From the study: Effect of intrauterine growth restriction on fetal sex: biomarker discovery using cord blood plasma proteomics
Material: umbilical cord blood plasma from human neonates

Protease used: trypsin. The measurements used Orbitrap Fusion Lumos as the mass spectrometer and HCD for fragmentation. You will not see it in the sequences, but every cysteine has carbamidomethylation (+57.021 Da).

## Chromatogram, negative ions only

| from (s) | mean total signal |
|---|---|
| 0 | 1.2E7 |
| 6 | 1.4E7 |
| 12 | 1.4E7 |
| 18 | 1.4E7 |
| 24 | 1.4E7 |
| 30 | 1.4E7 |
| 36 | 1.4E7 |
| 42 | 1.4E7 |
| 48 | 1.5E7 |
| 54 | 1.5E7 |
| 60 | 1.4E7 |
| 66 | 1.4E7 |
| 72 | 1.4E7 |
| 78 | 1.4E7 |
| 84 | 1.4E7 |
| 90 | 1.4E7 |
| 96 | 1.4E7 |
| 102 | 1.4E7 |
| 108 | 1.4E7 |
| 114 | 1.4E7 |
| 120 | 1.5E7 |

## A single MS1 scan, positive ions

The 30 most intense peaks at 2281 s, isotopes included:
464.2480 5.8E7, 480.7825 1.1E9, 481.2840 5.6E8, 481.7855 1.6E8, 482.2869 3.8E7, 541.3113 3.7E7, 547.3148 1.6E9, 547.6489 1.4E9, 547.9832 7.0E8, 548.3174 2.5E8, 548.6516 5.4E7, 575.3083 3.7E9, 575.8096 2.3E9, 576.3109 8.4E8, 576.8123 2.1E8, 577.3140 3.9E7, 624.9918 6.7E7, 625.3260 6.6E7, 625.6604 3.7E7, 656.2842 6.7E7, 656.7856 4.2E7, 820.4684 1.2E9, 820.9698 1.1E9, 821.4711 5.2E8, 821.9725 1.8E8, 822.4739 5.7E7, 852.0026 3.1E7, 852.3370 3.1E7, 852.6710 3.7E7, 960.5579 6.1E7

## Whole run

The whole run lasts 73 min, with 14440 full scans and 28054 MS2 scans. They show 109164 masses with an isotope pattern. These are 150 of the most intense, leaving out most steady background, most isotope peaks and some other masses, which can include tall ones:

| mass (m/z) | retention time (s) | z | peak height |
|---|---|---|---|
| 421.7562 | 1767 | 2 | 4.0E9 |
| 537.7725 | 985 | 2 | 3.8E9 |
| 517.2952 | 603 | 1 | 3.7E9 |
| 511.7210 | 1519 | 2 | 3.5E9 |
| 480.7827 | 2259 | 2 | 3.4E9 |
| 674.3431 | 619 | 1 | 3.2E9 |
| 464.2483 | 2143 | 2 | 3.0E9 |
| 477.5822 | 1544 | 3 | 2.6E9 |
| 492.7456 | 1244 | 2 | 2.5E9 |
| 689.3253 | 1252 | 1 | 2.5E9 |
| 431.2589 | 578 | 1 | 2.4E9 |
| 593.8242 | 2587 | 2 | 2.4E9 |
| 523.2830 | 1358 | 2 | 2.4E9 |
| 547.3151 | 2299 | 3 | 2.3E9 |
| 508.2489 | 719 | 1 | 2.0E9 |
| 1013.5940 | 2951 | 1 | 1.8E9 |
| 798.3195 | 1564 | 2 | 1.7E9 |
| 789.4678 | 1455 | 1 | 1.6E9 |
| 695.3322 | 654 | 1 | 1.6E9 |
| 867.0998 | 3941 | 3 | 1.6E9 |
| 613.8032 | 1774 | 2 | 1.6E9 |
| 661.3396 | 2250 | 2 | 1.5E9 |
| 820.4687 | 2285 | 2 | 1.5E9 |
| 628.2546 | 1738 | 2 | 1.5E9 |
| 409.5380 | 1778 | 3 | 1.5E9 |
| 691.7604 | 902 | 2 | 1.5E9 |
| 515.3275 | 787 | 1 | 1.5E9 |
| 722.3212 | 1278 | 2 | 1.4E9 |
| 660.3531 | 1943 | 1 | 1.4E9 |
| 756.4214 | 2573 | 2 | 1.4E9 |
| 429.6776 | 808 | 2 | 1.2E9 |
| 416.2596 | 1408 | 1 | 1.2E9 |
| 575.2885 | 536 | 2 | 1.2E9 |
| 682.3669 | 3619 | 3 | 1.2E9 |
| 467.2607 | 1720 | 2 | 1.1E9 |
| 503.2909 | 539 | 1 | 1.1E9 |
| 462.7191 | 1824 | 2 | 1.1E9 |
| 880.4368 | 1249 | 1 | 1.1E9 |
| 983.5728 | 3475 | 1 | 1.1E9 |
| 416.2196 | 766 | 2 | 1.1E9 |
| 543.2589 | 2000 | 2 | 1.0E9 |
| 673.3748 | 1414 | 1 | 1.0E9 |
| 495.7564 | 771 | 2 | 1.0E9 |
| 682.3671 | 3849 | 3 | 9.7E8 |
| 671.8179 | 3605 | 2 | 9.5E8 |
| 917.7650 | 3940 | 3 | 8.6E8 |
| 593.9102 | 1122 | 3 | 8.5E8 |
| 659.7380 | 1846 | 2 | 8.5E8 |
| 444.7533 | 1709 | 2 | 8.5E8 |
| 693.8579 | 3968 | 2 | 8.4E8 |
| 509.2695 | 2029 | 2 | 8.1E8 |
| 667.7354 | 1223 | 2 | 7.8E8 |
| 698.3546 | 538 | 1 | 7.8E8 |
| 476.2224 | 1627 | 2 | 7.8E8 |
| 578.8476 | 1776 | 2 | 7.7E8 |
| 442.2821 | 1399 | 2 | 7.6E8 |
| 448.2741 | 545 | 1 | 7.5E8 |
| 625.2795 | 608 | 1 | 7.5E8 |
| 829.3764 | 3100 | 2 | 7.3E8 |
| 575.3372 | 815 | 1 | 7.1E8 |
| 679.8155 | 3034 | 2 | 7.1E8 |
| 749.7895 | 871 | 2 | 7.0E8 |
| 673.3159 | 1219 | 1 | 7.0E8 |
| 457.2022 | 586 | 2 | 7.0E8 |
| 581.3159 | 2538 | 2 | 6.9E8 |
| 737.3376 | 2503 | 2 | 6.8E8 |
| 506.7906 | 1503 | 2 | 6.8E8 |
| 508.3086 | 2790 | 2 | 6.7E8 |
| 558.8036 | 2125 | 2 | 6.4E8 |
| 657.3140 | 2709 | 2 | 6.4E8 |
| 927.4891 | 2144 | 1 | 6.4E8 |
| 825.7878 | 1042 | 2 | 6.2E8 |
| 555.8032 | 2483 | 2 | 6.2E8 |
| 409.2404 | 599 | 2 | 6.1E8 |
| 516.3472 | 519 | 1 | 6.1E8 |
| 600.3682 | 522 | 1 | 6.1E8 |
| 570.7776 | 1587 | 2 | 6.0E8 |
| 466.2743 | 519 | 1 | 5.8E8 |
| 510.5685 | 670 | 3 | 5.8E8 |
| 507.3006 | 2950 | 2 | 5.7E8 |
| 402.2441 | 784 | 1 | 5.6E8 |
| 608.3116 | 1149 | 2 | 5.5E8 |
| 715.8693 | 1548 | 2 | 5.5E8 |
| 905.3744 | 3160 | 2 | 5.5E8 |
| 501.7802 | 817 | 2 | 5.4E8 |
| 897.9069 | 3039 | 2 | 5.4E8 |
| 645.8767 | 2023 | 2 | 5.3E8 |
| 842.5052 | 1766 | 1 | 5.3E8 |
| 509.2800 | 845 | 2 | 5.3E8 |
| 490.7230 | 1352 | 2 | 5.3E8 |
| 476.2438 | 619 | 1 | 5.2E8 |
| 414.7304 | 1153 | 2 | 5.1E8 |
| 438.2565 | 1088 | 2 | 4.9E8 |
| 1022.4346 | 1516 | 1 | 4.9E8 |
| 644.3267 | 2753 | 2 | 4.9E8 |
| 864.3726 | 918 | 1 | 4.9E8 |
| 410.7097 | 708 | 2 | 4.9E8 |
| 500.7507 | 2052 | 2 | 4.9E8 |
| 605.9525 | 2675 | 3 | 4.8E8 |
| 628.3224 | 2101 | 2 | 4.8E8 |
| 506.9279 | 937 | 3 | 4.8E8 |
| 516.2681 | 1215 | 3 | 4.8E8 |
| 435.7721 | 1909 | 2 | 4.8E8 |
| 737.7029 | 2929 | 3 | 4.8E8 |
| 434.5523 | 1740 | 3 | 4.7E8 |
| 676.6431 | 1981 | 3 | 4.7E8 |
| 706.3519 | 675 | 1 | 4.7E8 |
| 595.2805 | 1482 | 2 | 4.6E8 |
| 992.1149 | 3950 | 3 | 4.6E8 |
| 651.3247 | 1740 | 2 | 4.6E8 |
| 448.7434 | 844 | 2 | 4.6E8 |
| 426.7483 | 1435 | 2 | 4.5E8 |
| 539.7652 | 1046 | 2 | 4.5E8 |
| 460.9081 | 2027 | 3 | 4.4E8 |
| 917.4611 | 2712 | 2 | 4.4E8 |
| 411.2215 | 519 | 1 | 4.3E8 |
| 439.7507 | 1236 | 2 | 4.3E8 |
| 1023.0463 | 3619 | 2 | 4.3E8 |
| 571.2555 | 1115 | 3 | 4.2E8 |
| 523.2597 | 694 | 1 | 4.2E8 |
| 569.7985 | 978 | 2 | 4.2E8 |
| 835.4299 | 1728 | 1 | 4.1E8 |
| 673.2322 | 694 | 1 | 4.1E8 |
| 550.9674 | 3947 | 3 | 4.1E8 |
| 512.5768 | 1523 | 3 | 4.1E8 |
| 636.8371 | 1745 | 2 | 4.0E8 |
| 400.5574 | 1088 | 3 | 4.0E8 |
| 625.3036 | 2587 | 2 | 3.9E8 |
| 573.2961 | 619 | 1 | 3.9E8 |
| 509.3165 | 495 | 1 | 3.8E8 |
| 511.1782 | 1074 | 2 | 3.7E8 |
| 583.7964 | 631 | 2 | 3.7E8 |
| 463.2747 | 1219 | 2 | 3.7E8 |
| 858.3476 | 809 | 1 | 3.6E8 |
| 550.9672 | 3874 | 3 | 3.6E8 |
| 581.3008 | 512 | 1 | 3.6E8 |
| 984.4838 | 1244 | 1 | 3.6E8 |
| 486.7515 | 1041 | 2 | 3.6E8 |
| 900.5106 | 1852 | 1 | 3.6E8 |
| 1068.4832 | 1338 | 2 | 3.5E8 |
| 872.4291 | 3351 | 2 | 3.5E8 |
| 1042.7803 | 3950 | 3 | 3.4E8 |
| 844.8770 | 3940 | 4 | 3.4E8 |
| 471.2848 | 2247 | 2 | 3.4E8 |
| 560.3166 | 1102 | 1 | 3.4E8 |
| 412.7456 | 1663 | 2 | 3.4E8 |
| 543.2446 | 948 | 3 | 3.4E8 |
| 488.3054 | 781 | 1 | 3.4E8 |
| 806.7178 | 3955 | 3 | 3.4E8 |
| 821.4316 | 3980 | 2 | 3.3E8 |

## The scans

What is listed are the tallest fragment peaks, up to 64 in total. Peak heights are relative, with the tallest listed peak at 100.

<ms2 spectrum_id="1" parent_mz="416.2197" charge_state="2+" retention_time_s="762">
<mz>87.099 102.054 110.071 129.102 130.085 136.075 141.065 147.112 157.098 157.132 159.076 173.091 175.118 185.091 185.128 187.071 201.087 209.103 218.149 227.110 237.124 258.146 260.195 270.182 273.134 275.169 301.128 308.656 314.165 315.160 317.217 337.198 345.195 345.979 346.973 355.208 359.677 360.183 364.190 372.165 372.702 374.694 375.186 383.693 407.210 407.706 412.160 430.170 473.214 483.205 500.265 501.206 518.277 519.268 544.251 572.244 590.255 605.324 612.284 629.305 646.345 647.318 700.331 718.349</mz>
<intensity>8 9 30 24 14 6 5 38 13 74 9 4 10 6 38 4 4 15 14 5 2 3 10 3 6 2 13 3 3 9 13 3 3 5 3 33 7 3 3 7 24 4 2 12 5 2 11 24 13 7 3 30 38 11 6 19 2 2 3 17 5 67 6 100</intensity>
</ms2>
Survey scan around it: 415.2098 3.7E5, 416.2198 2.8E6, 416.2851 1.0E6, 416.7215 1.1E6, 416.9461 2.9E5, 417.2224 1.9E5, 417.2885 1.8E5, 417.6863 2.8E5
Call: LAEYHAK
Probability: 0.99
Matched peaks:
mz,ion
718.349,y6
157.132,a2
647.318,y5
147.112,y1
185.128,b2
355.208,y3
110.071,immonium H
501.206,int. AEYH
129.102,y1-H2O
430.170,int. EYH
629.305,y5-H2O
209.103,int. HA
218.149,y2
130.085,y1-NH3
301.128,int. YH
412.160,int. EYH-H2O
102.054,immonium E
372.165,int. YHA
359.677,y6++
136.075,immonium Y
273.134,int. YH-CO
407.210,precursor-H2O++
173.091,int. AE-CO
201.087,int. AE
337.198,y3-H2O
407.706,precursor-NH3++

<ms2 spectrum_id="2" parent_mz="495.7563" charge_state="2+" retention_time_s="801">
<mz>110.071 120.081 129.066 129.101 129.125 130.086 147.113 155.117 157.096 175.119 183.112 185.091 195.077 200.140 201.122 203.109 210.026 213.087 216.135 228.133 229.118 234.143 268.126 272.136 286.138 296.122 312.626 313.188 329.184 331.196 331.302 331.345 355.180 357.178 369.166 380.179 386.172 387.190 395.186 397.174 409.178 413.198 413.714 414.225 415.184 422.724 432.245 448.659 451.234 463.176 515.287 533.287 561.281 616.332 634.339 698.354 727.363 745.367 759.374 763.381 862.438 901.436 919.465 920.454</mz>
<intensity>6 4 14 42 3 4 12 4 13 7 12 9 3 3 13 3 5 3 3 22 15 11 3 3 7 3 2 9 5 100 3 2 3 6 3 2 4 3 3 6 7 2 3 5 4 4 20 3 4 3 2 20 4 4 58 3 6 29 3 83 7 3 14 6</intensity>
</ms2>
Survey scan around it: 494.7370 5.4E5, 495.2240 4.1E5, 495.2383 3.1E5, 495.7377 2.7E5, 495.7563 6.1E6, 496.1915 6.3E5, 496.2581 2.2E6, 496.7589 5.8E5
Call: AGVETTTPSK
Probability: 0.99
Matched peaks:
mz,ion
331.196,y3
763.381,y7
634.339,y6
129.101,y1-H2O
745.367,y7-H2O
228.133,b3
533.287,y5
432.245,y4
229.118,int. VE
919.465,y9
129.066,b2
201.122,int. VE-CO
157.096,int. GV
147.113,y1
234.143,y2
185.091,int. PS
313.188,y3-H2O
286.138,int. GVE
862.438,y8
357.178,b4
329.184,a4
616.332,y6-H2O
422.724,y8-H2O++
130.086,y1-NH3
451.234,y9-H2O++
216.135,y2-H2O
268.126,int. GVE-H2O
200.140,a3
515.287,y5-H2O

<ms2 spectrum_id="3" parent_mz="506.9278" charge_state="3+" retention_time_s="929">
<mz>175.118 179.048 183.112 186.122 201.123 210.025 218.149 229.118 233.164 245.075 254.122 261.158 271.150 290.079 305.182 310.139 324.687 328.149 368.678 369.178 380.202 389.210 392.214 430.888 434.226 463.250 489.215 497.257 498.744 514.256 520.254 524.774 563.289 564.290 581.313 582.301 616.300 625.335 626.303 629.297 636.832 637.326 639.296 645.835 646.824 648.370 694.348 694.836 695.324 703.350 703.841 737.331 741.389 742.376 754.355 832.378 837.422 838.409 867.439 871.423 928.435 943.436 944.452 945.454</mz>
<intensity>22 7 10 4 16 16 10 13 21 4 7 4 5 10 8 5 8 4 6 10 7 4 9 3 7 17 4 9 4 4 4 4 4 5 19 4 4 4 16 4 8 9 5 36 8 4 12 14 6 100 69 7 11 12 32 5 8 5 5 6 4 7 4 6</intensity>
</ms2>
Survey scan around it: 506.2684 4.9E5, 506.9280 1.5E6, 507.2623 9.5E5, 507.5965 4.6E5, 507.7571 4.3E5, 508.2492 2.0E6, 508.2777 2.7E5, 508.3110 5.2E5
Call: LDELRDEGKASSAK
Probability: 0.99
Matched peaks:
mz,ion
703.350,y13++
645.835,y12++
581.313,y11++
463.250,y5
201.123,a2
694.836,y13-NH3++
229.118,b2
742.376,b6
694.348,y13-H2O++
218.149,y2
392.214,y4
637.326,y12-NH3++
636.832,y12-H2O++
305.182,y3
324.687,y7++
380.202,y8-H2O++
871.423,b7
564.290,b10++
389.210,y8++
928.435,b8
186.122,int. GK
524.774,y10++
648.370,y7
520.254,b9-NH3++
245.075,int. DE

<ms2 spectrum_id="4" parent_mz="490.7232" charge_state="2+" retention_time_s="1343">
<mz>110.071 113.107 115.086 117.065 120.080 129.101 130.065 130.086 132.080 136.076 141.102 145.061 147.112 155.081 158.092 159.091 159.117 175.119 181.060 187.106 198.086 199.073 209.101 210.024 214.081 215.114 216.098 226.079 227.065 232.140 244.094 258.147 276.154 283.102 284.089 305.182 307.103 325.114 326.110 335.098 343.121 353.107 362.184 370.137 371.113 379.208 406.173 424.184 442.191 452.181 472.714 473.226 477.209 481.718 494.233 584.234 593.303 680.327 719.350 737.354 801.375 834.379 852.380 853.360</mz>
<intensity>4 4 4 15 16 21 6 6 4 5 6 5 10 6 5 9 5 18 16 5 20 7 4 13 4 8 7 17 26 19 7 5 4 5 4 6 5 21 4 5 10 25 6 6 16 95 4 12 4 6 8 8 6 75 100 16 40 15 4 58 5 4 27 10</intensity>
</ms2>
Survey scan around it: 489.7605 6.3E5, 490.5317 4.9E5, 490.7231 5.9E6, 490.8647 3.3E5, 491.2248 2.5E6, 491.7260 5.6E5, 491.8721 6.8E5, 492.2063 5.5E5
Call: QDGSVDFGR
Probability: 0.99
Matched peaks:
mz,ion
494.233,y4
379.208,y3
481.718,precursor-H2O++
737.354,y7
593.303,y5
852.380,y8
227.065,b2-NH3
232.140,y2
175.119,y1
226.079,b2-H2O
584.234,b6-H2O
120.080,immonium F
371.113,b4-NH3
117.065,int. GS-CO
680.327,y6
215.114,y2-NH3
244.094,b2
216.098,a2
370.137,b4-H2O
477.209,y4-NH3
362.184,y3-NH3
158.092,y1-NH3
145.061,int. GS
187.106,int. SV
283.102,b3-H2O
719.350,y7-H2O
834.379,y8-H2O
284.089,b3-NH3

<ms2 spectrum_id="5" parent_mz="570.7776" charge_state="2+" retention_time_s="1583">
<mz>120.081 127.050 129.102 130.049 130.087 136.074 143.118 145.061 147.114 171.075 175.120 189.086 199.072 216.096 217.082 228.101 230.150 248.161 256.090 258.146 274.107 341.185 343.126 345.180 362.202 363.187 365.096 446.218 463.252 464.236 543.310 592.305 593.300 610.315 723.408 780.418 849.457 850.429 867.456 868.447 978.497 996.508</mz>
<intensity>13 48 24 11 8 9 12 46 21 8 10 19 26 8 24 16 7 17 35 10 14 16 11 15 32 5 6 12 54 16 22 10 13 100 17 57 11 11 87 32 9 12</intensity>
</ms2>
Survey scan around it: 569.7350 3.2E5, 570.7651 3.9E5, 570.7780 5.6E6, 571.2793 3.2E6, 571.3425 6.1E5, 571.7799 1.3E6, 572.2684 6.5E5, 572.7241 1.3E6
Call: GSESGIFTNTK
Probability: 0.99
Matched peaks:
mz,ion
610.315,y5
867.456,y8
780.418,y7
463.252,y4
127.050,b2-H2O
145.061,b2
256.090,b3-H2O
362.202,y3
199.072,int. SE-H2O
217.082,int. SE
129.102,y1-H2O
147.114,y1
189.086,int. SE-CO
723.408,y6
248.161,y2
345.180,y3-NH3
274.107,b3
120.081,immonium F
593.300,y5-NH3
996.508,y9
446.218,y4-NH3
343.126,b4-H2O
850.429,y8-NH3
849.457,y8-H2O
592.305,y5-H2O
258.146,int. SGI
978.497,y9-H2O
130.087,y1-NH3
230.150,y2-H2O

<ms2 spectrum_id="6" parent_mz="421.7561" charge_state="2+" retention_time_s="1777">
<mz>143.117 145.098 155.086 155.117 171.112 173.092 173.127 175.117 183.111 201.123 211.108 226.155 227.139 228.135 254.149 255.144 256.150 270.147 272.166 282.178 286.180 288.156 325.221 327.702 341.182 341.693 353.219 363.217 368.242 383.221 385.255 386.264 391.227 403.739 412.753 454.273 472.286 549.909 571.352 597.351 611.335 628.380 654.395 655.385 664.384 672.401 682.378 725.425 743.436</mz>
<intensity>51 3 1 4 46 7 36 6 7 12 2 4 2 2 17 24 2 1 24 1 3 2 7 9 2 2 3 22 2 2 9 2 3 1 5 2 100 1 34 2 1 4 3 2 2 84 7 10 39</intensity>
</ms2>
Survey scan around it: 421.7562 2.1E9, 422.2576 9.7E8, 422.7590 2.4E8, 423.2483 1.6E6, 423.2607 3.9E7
Call: VATVSLPR
Probability: 0.99
Matched peaks:
mz,ion
472.286,y4
672.401,y6
143.117,a2
171.112,b2
743.436,y7
173.127,int. TV-CO
255.144,y2-NH3
363.217,y7-H2O++
254.149,b3-H2O
201.123,int. TV
725.425,y7-H2O
385.255,y3
327.702,y6-H2O++
183.111,int. TV-H2O
173.092,int. AT
175.117,y1
412.753,precursor-H2O++
286.180,y5++
654.395,y6-H2O
353.219,b4-H2O
145.098,int. AT-CO
288.156,int. TVS
454.273,y4-H2O
228.135,y4-NH3++

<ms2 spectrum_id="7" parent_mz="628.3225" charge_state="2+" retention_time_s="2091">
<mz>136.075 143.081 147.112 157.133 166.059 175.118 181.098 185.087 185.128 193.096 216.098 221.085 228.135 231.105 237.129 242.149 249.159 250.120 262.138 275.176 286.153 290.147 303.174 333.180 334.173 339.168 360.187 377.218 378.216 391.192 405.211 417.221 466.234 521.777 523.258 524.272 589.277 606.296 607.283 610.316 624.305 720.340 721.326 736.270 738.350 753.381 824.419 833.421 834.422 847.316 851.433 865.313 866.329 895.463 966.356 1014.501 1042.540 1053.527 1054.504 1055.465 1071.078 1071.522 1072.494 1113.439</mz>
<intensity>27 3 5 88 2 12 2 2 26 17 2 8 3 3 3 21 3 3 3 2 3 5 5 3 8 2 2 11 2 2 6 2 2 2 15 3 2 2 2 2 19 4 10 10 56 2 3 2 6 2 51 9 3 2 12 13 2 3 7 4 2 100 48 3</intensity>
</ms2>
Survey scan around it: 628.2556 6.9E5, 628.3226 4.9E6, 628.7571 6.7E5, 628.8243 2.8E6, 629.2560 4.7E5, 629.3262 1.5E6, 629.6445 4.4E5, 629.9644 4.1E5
Call: AIGYLNTGYQR
Probability: 0.99
Matched peaks:
mz,ion
1071.522,y9
157.133,a2
738.350,y6
851.433,y7
136.075,immonium Y
185.128,b2
242.149,b3
624.305,y5
523.258,y4
1014.501,y8
175.118,y1
377.218,a4
721.326,y6-NH3
334.173,int. IGY
405.211,b4
303.174,y2
720.340,y6-H2O
286.153,y2-NH3
228.135,int. LN
466.234,y3
606.296,y5-H2O
833.421,y7-H2O
607.283,y5-NH3
216.098,int. NT

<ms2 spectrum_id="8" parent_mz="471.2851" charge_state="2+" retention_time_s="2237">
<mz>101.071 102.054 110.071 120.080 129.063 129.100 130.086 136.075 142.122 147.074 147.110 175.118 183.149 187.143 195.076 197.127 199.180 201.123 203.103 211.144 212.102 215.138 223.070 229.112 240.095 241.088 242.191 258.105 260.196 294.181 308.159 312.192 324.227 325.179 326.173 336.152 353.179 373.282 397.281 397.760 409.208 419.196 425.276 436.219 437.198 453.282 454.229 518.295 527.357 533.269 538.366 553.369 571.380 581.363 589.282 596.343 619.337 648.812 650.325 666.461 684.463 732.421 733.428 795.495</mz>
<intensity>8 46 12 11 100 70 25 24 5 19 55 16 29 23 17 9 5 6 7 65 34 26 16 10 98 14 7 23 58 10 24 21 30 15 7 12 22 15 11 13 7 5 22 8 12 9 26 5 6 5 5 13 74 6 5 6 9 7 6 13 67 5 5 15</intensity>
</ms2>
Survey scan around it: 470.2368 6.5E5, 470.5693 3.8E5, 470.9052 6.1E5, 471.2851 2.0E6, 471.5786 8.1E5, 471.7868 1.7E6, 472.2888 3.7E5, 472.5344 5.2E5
Call: EQLTPLIK
Probability: 0.98
Matched peaks:
mz,ion
240.095,b2-H2O
571.380,y5
684.463,y6
211.144,int. PL
260.196,y2
147.110,y1
102.054,a1
324.227,int. PLI
183.149,int. PL-CO
215.138,int. LT
454.229,b4-H2O
130.086,y1-NH3
258.105,b2
187.143,int. LT-CO
425.276,int. LTPL
353.179,b3-H2O
312.192,int. LTP
795.495,y7-NH3
373.282,y3
666.461,y6-H2O
553.369,y5-H2O
397.760,y7-H2O++
294.181,int. LTP-H2O
197.127,int. LT-H2O
101.071,immonium Q

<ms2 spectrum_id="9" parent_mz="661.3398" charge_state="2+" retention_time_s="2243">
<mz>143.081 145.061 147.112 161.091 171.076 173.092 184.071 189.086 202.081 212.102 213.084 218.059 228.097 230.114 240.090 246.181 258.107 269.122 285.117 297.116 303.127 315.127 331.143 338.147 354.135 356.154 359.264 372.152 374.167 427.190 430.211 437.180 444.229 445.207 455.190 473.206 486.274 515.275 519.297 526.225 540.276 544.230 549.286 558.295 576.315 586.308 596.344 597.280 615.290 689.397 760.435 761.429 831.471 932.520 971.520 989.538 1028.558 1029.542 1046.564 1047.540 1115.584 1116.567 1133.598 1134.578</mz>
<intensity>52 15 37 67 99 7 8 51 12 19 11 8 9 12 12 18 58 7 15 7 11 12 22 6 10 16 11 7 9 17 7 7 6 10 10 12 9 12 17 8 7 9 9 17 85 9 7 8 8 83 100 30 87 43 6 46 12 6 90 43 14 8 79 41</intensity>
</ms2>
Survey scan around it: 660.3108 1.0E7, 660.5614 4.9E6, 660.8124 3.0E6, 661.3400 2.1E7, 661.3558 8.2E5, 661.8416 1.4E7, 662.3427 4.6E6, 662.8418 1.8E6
Call: STSGGTAALGCLVK
Probability: 0.99
Matched peaks:
mz,ion
760.435,y7
171.076,b2-H2O
1046.564,y11
831.471,y8
576.315,y5
689.397,y6
1133.598,y12
161.091,a2
258.107,b3-H2O
143.081,int. AA
189.086,b2
989.538,y10
932.520,y9
147.112,y1
331.143,int. LGC
212.102,int. GTA-H2O
246.181,y2
558.295,y12-H2O++
519.297,y4
145.061,int. SG
1115.584,y12-H2O
202.081,int. SGG
515.275,y11-NH3++
315.127,b4-H2O
230.114,int. GTA
1028.558,y11-H2O
303.127,int. TSGG
359.264,y3
544.230,b7-H2O
1116.567,y12-NH3
184.071,int. SGG-H2O
218.059,int. GC
430.211,int. GCLV
173.092,int. TA
372.152,b5-H2O
1029.542,y11-NH3
444.229,int. LGCL

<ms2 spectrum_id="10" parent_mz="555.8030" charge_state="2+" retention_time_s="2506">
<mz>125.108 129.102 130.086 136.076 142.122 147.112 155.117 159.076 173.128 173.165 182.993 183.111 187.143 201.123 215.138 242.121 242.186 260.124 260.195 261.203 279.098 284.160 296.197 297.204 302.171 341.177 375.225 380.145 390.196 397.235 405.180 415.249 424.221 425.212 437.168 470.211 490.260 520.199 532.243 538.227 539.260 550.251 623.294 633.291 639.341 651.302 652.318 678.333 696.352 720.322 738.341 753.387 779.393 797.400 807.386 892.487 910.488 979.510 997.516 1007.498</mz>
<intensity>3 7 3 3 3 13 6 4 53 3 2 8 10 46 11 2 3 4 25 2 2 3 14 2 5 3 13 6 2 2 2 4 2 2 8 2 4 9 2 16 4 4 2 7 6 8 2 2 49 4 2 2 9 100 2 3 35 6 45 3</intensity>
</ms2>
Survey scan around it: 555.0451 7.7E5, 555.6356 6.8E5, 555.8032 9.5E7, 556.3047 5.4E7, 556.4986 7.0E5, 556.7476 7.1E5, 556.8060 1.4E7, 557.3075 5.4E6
Call: LSITGTYDLK
Probability: 0.99
Matched peaks:
mz,ion
797.400,y7
173.128,a2
696.352,y6
201.123,b2
997.516,y9
910.488,y8
260.195,y2
296.197,b3-H2O
375.225,y3
147.112,y1
215.138,int. IT
187.143,int. IT-CO
779.393,y7-H2O
183.111,b2-H2O
129.102,y1-H2O
979.510,y9-H2O
639.341,y5
380.145,int. TYD
302.171,int. SIT
415.249,b4
260.124,int. TGT
159.076,int. TG
490.260,y9-H2O++
130.086,y1-NH3
284.160,int. SIT-H2O
136.076,immonium Y
242.186,y2-H2O
892.487,y8-H2O
678.333,y6-H2O
279.098,int. YD
390.196,y7-H2O++

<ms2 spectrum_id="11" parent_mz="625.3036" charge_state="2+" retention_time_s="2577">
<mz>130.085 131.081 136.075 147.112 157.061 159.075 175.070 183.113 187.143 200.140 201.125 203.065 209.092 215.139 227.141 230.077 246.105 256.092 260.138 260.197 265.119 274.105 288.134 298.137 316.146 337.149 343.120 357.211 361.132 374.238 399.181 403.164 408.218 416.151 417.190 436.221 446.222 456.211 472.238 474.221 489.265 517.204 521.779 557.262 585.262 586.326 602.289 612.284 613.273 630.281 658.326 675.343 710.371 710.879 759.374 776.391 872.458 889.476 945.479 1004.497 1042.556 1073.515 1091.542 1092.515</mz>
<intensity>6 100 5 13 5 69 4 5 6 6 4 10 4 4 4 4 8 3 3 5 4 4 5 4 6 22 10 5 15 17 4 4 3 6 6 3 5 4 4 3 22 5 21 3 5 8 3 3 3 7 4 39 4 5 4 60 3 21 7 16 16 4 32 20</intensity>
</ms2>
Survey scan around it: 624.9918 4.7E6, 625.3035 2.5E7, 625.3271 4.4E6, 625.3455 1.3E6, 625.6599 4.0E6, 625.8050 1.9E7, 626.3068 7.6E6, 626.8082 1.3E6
Call: SASDLTWDNLK
Probability: 0.99
Matched peaks:
mz,ion
131.081,a2
159.075,b2
776.391,y6
675.343,y5
1091.542,y9
489.265,y4
889.476,y7
374.238,y3
1004.497,y8
361.132,b4
147.112,y1
343.120,b4-H2O
203.065,int. SD
246.105,b3
416.151,int. WDN
130.085,y1-NH3
316.146,int. SDL
187.143,int. LT-CO
446.222,a5
288.134,int. TW
517.204,int. TWDN
357.211,y3-NH3
260.197,y2
472.238,y4-NH3
456.211,b5-H2O
1073.515,y9-H2O
658.326,y5-NH3
215.139,int. LT
175.070,int. SD-CO
298.137,int. SDL-H2O
230.077,int. DN
759.374,y6-NH3
474.221,b5
872.458,y7-NH3
557.262,b6-H2O
260.138,int. TW-CO

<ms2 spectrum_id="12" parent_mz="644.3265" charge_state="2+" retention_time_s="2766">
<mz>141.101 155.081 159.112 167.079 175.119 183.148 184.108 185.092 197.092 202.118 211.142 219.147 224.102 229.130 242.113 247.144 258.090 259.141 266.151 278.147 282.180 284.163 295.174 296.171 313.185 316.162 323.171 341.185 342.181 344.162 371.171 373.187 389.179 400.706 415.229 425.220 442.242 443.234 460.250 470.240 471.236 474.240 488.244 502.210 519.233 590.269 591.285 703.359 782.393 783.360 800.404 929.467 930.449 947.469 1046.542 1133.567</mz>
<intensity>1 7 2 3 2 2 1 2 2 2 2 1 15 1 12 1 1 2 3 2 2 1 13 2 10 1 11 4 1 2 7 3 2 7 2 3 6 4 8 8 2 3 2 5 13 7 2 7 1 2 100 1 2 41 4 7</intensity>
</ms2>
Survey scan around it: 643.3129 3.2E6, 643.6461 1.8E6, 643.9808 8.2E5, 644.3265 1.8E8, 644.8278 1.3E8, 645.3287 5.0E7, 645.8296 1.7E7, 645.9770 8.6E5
Call: GPSVFPLAPCSR
Probability: 0.99
Matched peaks:
mz,ion
800.404,y7
947.469,y8
224.102,b3-H2O
519.233,y4
242.113,b3
323.171,b4-H2O
313.185,a4
460.250,a5
470.240,b5-H2O
155.081,b2
400.706,y7++
590.269,y5
1133.567,y10
703.359,y6
502.210,y4-NH3
341.185,b4
1046.542,y9
474.240,y8++
167.079,int. PS-H2O
211.142,int. PL
185.092,int. PS
282.180,int. PLA
175.119,y1
930.449,y8-NH3
488.244,b5
183.148,int. PL-CO
929.467,y8-H2O
247.144,int. VF
258.090,int. PC
782.393,y7-H2O
219.147,int. VF-CO

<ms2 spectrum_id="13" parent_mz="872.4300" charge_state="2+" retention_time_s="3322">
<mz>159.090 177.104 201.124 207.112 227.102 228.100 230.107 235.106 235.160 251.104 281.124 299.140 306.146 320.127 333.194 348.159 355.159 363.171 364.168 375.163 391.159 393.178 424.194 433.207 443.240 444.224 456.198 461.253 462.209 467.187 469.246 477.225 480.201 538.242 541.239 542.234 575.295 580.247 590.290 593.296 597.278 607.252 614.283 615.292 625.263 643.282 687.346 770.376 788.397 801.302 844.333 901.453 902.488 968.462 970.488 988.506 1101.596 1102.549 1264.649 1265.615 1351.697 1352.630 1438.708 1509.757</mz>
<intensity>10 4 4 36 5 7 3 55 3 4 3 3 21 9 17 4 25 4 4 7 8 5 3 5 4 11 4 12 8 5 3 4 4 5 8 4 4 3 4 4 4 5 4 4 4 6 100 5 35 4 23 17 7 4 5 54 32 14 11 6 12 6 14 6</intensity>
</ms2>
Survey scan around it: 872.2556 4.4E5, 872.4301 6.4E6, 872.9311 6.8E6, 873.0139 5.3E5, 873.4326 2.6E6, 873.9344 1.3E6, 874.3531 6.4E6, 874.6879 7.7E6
Call: YAASSYLSLTPEQWK
Probability: 0.99
Matched peaks:
mz,ion
687.346,y5
235.106,b2
988.506,y8
207.112,a2
788.397,y6
1101.596,y9
355.159,int. PEQ
306.146,b3
333.194,y2
1438.708,y12
461.253,y3
1351.697,y11
444.224,y3-NH3
1264.649,y10
159.090,immonium W
541.239,int. PEQW
375.163,b4-H2O
643.282,b6
1509.757,y13
1265.615,b12-H2O
393.178,b4
770.376,y6-H2O
970.488,y8-H2O
227.102,int. PE
590.290,y4
251.104,int. SY
480.201,b5
201.124,int. LS
443.240,y3-H2O
625.263,b6-H2O

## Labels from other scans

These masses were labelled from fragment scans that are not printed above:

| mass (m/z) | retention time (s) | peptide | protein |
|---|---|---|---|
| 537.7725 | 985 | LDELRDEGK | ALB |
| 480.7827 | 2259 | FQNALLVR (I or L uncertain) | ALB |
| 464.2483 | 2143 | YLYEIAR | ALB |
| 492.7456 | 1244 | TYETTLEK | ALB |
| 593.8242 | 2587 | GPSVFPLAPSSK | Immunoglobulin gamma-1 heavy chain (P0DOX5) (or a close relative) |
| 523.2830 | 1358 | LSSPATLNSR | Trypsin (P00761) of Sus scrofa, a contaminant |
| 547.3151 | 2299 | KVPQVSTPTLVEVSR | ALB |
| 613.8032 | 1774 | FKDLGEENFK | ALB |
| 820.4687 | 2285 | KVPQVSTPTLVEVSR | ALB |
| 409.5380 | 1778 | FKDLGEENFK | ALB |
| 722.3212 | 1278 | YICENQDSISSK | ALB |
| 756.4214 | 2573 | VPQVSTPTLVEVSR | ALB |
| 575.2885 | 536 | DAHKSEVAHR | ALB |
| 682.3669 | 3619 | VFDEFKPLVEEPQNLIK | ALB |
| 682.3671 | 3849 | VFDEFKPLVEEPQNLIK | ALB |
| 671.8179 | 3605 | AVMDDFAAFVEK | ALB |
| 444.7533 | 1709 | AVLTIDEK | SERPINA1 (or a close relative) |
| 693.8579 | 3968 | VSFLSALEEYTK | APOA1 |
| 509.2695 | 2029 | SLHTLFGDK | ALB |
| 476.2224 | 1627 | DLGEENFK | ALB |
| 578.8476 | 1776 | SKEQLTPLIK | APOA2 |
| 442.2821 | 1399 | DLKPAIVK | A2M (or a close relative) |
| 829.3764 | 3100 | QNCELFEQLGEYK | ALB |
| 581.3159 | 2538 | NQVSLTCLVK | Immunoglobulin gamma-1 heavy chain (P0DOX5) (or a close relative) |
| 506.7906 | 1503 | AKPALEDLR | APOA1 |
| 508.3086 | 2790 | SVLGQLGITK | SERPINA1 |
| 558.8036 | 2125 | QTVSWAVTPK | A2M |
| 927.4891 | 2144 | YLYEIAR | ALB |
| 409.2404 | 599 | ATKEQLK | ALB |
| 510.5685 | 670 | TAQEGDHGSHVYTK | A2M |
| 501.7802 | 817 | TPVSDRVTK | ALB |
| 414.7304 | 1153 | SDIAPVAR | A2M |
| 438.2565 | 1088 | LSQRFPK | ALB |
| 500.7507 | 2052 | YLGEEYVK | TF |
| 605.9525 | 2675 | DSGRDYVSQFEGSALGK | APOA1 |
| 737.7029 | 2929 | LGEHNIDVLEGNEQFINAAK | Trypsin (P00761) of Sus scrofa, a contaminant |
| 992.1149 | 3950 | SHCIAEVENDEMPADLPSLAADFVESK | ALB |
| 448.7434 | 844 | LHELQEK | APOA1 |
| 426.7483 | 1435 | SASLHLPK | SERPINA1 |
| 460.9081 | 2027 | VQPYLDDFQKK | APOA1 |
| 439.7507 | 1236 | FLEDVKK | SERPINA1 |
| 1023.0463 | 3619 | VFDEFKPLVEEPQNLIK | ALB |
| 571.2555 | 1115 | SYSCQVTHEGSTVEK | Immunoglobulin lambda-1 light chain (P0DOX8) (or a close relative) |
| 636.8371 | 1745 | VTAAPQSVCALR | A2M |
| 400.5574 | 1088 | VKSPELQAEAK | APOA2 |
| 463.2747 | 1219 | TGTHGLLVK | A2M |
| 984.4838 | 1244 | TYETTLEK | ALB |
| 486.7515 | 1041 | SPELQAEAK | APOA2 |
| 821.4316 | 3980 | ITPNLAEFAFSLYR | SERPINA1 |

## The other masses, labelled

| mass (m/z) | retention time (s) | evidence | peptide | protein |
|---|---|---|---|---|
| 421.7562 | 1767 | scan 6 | VATVSLPR | Trypsin (P00761) of Sus scrofa, a contaminant |
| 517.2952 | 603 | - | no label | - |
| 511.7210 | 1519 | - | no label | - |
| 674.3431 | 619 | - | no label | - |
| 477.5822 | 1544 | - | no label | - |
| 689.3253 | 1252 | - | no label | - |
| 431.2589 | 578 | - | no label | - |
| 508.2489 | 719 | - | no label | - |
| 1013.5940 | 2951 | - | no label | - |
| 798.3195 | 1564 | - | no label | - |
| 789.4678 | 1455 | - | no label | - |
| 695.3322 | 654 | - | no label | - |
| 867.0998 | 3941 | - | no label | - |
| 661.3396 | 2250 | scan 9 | STSGGTAALGCLVK | Immunoglobulin gamma-1 heavy chain (P0DOX5) (or a close relative) |
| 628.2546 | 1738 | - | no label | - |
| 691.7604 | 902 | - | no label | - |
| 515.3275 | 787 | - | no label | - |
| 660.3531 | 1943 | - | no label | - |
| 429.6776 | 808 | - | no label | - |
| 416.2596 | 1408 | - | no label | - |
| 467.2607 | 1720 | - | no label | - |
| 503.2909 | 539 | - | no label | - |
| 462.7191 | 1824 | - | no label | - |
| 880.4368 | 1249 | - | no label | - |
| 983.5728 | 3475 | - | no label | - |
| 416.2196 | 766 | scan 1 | LAEYHAK | APOA1 |
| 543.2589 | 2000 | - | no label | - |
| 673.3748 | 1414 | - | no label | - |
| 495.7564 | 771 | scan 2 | AGVETTTPSK | IGLC3 (or a close relative) |
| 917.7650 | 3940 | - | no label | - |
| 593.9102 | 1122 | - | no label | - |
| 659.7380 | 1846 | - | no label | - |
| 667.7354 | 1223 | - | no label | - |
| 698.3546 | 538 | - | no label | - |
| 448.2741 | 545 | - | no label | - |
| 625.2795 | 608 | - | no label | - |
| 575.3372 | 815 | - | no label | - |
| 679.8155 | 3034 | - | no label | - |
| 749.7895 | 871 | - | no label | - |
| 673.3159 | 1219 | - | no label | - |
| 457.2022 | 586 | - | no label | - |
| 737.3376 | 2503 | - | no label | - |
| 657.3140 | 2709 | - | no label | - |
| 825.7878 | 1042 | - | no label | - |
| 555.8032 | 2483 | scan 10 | LSITGTYDLK | SERPINA1 |
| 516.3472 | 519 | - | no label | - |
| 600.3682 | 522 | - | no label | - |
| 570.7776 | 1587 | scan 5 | GSESGIFTNTK | FGA |
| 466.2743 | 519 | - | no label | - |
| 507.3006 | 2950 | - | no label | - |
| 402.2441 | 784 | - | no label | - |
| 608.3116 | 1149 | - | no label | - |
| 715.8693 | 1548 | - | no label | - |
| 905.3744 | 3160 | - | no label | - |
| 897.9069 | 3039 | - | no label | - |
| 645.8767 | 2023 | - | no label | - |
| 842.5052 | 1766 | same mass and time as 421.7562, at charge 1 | VATVSLPR | Trypsin (P00761) of Sus scrofa, a contaminant |
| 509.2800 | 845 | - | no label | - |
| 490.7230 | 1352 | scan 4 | QDGSVDFGR | FGB |
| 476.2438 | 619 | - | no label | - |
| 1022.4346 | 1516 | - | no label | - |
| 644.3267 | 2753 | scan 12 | GPSVFPLAPCSR | IGHG2 (or a close relative) |
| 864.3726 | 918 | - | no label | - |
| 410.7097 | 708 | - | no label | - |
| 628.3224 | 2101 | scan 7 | AIGYLNTGYQR | A2M |
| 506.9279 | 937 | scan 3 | LDELRDEGKASSAK | ALB |
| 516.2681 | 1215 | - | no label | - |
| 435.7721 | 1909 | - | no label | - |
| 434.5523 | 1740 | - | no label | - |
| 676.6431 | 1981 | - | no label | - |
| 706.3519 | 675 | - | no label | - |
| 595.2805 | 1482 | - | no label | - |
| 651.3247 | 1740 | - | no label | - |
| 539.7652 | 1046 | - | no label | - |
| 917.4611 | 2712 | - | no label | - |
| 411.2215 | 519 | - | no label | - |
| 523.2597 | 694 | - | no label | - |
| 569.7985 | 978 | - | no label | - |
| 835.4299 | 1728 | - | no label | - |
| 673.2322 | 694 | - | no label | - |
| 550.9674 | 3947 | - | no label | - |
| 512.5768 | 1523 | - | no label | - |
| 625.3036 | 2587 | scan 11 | SASDLTWDNLK | TF |
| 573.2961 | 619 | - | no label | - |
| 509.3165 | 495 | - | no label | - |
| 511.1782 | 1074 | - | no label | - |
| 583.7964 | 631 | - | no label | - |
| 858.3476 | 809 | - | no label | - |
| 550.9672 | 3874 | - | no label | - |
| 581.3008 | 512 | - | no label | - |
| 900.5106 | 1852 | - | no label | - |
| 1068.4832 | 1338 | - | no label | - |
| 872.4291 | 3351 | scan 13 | YAASSYLSLTPEQWK | Immunoglobulin lambda-1 light chain (P0DOX8) (or a close relative) |
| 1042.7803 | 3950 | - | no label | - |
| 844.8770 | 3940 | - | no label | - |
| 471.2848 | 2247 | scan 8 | EQLTPLIK | APOA2 |
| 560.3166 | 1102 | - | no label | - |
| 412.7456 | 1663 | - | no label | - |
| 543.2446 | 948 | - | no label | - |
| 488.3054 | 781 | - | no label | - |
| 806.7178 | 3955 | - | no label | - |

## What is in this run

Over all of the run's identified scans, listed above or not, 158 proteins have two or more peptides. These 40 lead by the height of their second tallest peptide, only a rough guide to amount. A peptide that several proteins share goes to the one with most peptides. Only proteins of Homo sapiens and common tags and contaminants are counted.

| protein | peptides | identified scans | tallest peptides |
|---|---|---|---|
| Albumin (ALB, P02768) | 140 | 689 | 4.4E9 4.3E9 3.8E9 |
| Trypsin (P00761, Sus scrofa), a common contaminant | 17 | 55 | 4.0E9 2.4E9 4.8E8 |
| Immunoglobulin gamma-1 heavy chain (P0DOX5) | 48 | 165 | 2.4E9 1.8E9 1.5E9 |
| Alpha-1-antitrypsin (SERPINA1, P01009) | 42 | 175 | 9.9E8 8.5E8 6.7E8 |
| Apolipoprotein A-I (APOA1, P02647) | 56 | 147 | 1.1E9 8.4E8 6.8E8 |
| Alpha-2-macroglobulin (A2M, P01023) | 97 | 292 | 7.6E8 6.4E8 5.8E8 |
| Apolipoprotein A-II (APOA2, P02652) | 17 | 25 | 7.7E8 4.8E8 3.6E8 |
| Serotransferrin (TF, P02787) | 70 | 155 | 4.9E8 3.9E8 3.6E8 |
| Immunoglobulin lambda-1 light chain (P0DOX8) (or a close relative) | 14 | 33 | 4.2E8 3.5E8 3.2E8 |
| Fibrinogen beta chain (FGB, P02675) | 46 | 114 | 5.3E8 3.3E8 2.7E8 |
| Immunoglobulin kappa light chain (P0DOX7) | 30 | 78 | 4.7E8 3.3E8 2.6E8 |
| Fibrinogen alpha chain (FGA, P02671) | 58 | 146 | 6.0E8 3.0E8 2.9E8 |
| Fibrinogen gamma chain (FGG, P02679) | 36 | 89 | 3.1E8 3.0E8 2.3E8 |
| Complement C3 (C3, P01024) | 132 | 255 | 2.5E8 2.3E8 2.1E8 |
| Immunoglobulin heavy constant gamma 2 (IGHG2, P01859) | 15 | 60 | 4.9E8 2.1E8 6.9E7 |
| Apolipoprotein E (APOE, P02649) | 28 | 51 | 2.3E8 2.0E8 1.1E8 |
| Alpha-1-antichymotrypsin (SERPINA3, P01011) | 20 | 26 | 1.1E8 8.5E7 3.6E7 |
| Immunoglobulin lambda constant 3 (IGLC3, P0DOY3) | 4 | 13 | 1.0E9 7.7E7 2.6E6 |
| Immunoglobulin kappa variable 3D-11 (IGKV3D-11, A0A0A0MRZ8) (or a close relative) | 4 | 7 | 2.0E8 7.6E7 4.2E6 |
| Apolipoprotein C-I (APOC1, P02654) | 9 | 11 | 1.7E8 7.1E7 3.5E7 |
| Inter-alpha-trypsin inhibitor heavy chain H2 (ITIH2, P19823) | 27 | 37 | 8.0E7 6.5E7 6.0E7 |
| Immunoglobulin kappa variable 3-20 (IGKV3-20, P01619) | 8 | 11 | 1.9E8 6.3E7 5.0E7 |
| Transthyretin (TTR, P02766) | 12 | 26 | 8.7E7 6.1E7 1.8E7 |
| Alpha-fetoprotein (AFP, P02771) | 19 | 32 | 8.4E7 5.5E7 3.9E7 |
| Angiotensinogen (AGT, P01019) | 14 | 20 | 6.8E7 5.4E7 3.8E7 |
| Apolipoprotein A-IV (APOA4, P06727) | 31 | 38 | 6.5E7 5.1E7 4.0E7 |
| Alpha-2-HS-glycoprotein (AHSG, P02765) | 12 | 23 | 1.2E8 5.1E7 3.5E7 |
| Hemopexin (HPX, P02790) | 14 | 20 | 8.9E7 4.8E7 3.9E7 |
| Plasma protease C1 inhibitor (SERPING1, P05155) | 14 | 20 | 7.0E7 4.6E7 2.8E7 |
| Complement C4-B (C4B, P0C0L5) | 47 | 57 | 5.4E7 4.5E7 3.8E7 |
| Vitamin D-binding protein (GC, P02774) | 23 | 43 | 8.6E7 4.3E7 4.3E7 |
| Apolipoprotein C-II (APOC2, P02655) | 6 | 9 | 9.3E7 4.1E7 1.0E7 |
| Complement factor B (CFB, P00751) | 24 | 29 | 4.3E7 4.0E7 3.6E7 |
| Immunoglobulin heavy constant gamma 4 (IGHG4, P01861) | 7 | 17 | 1.7E8 4.0E7 3.7E7 |
| Retinol-binding protein 4 (RBP4, P02753) | 7 | 16 | 9.0E7 4.0E7 1.4E7 |
| Apolipoprotein C-III (APOC3, P02656) | 5 | 8 | 1.5E8 4.0E7 1.8E7 |
| Antithrombin-III (SERPINC1, P01008) | 22 | 27 | 6.0E7 3.8E7 3.5E7 |
| Immunoglobulin heavy constant gamma 3 (IGHG3, P01860) | 6 | 9 | 5.0E7 3.8E7 1.0E7 |
| Immunoglobulin heavy variable 3-7 (IGHV3-7, P01780) | 7 | 8 | 5.3E7 3.8E7 3.3E7 |
| Immunoglobulin lambda variable 3-25 (IGLV3-25, P01717) (or a close relative) | 5 | 5 | 4.6E7 3.8E7 1.2E7 |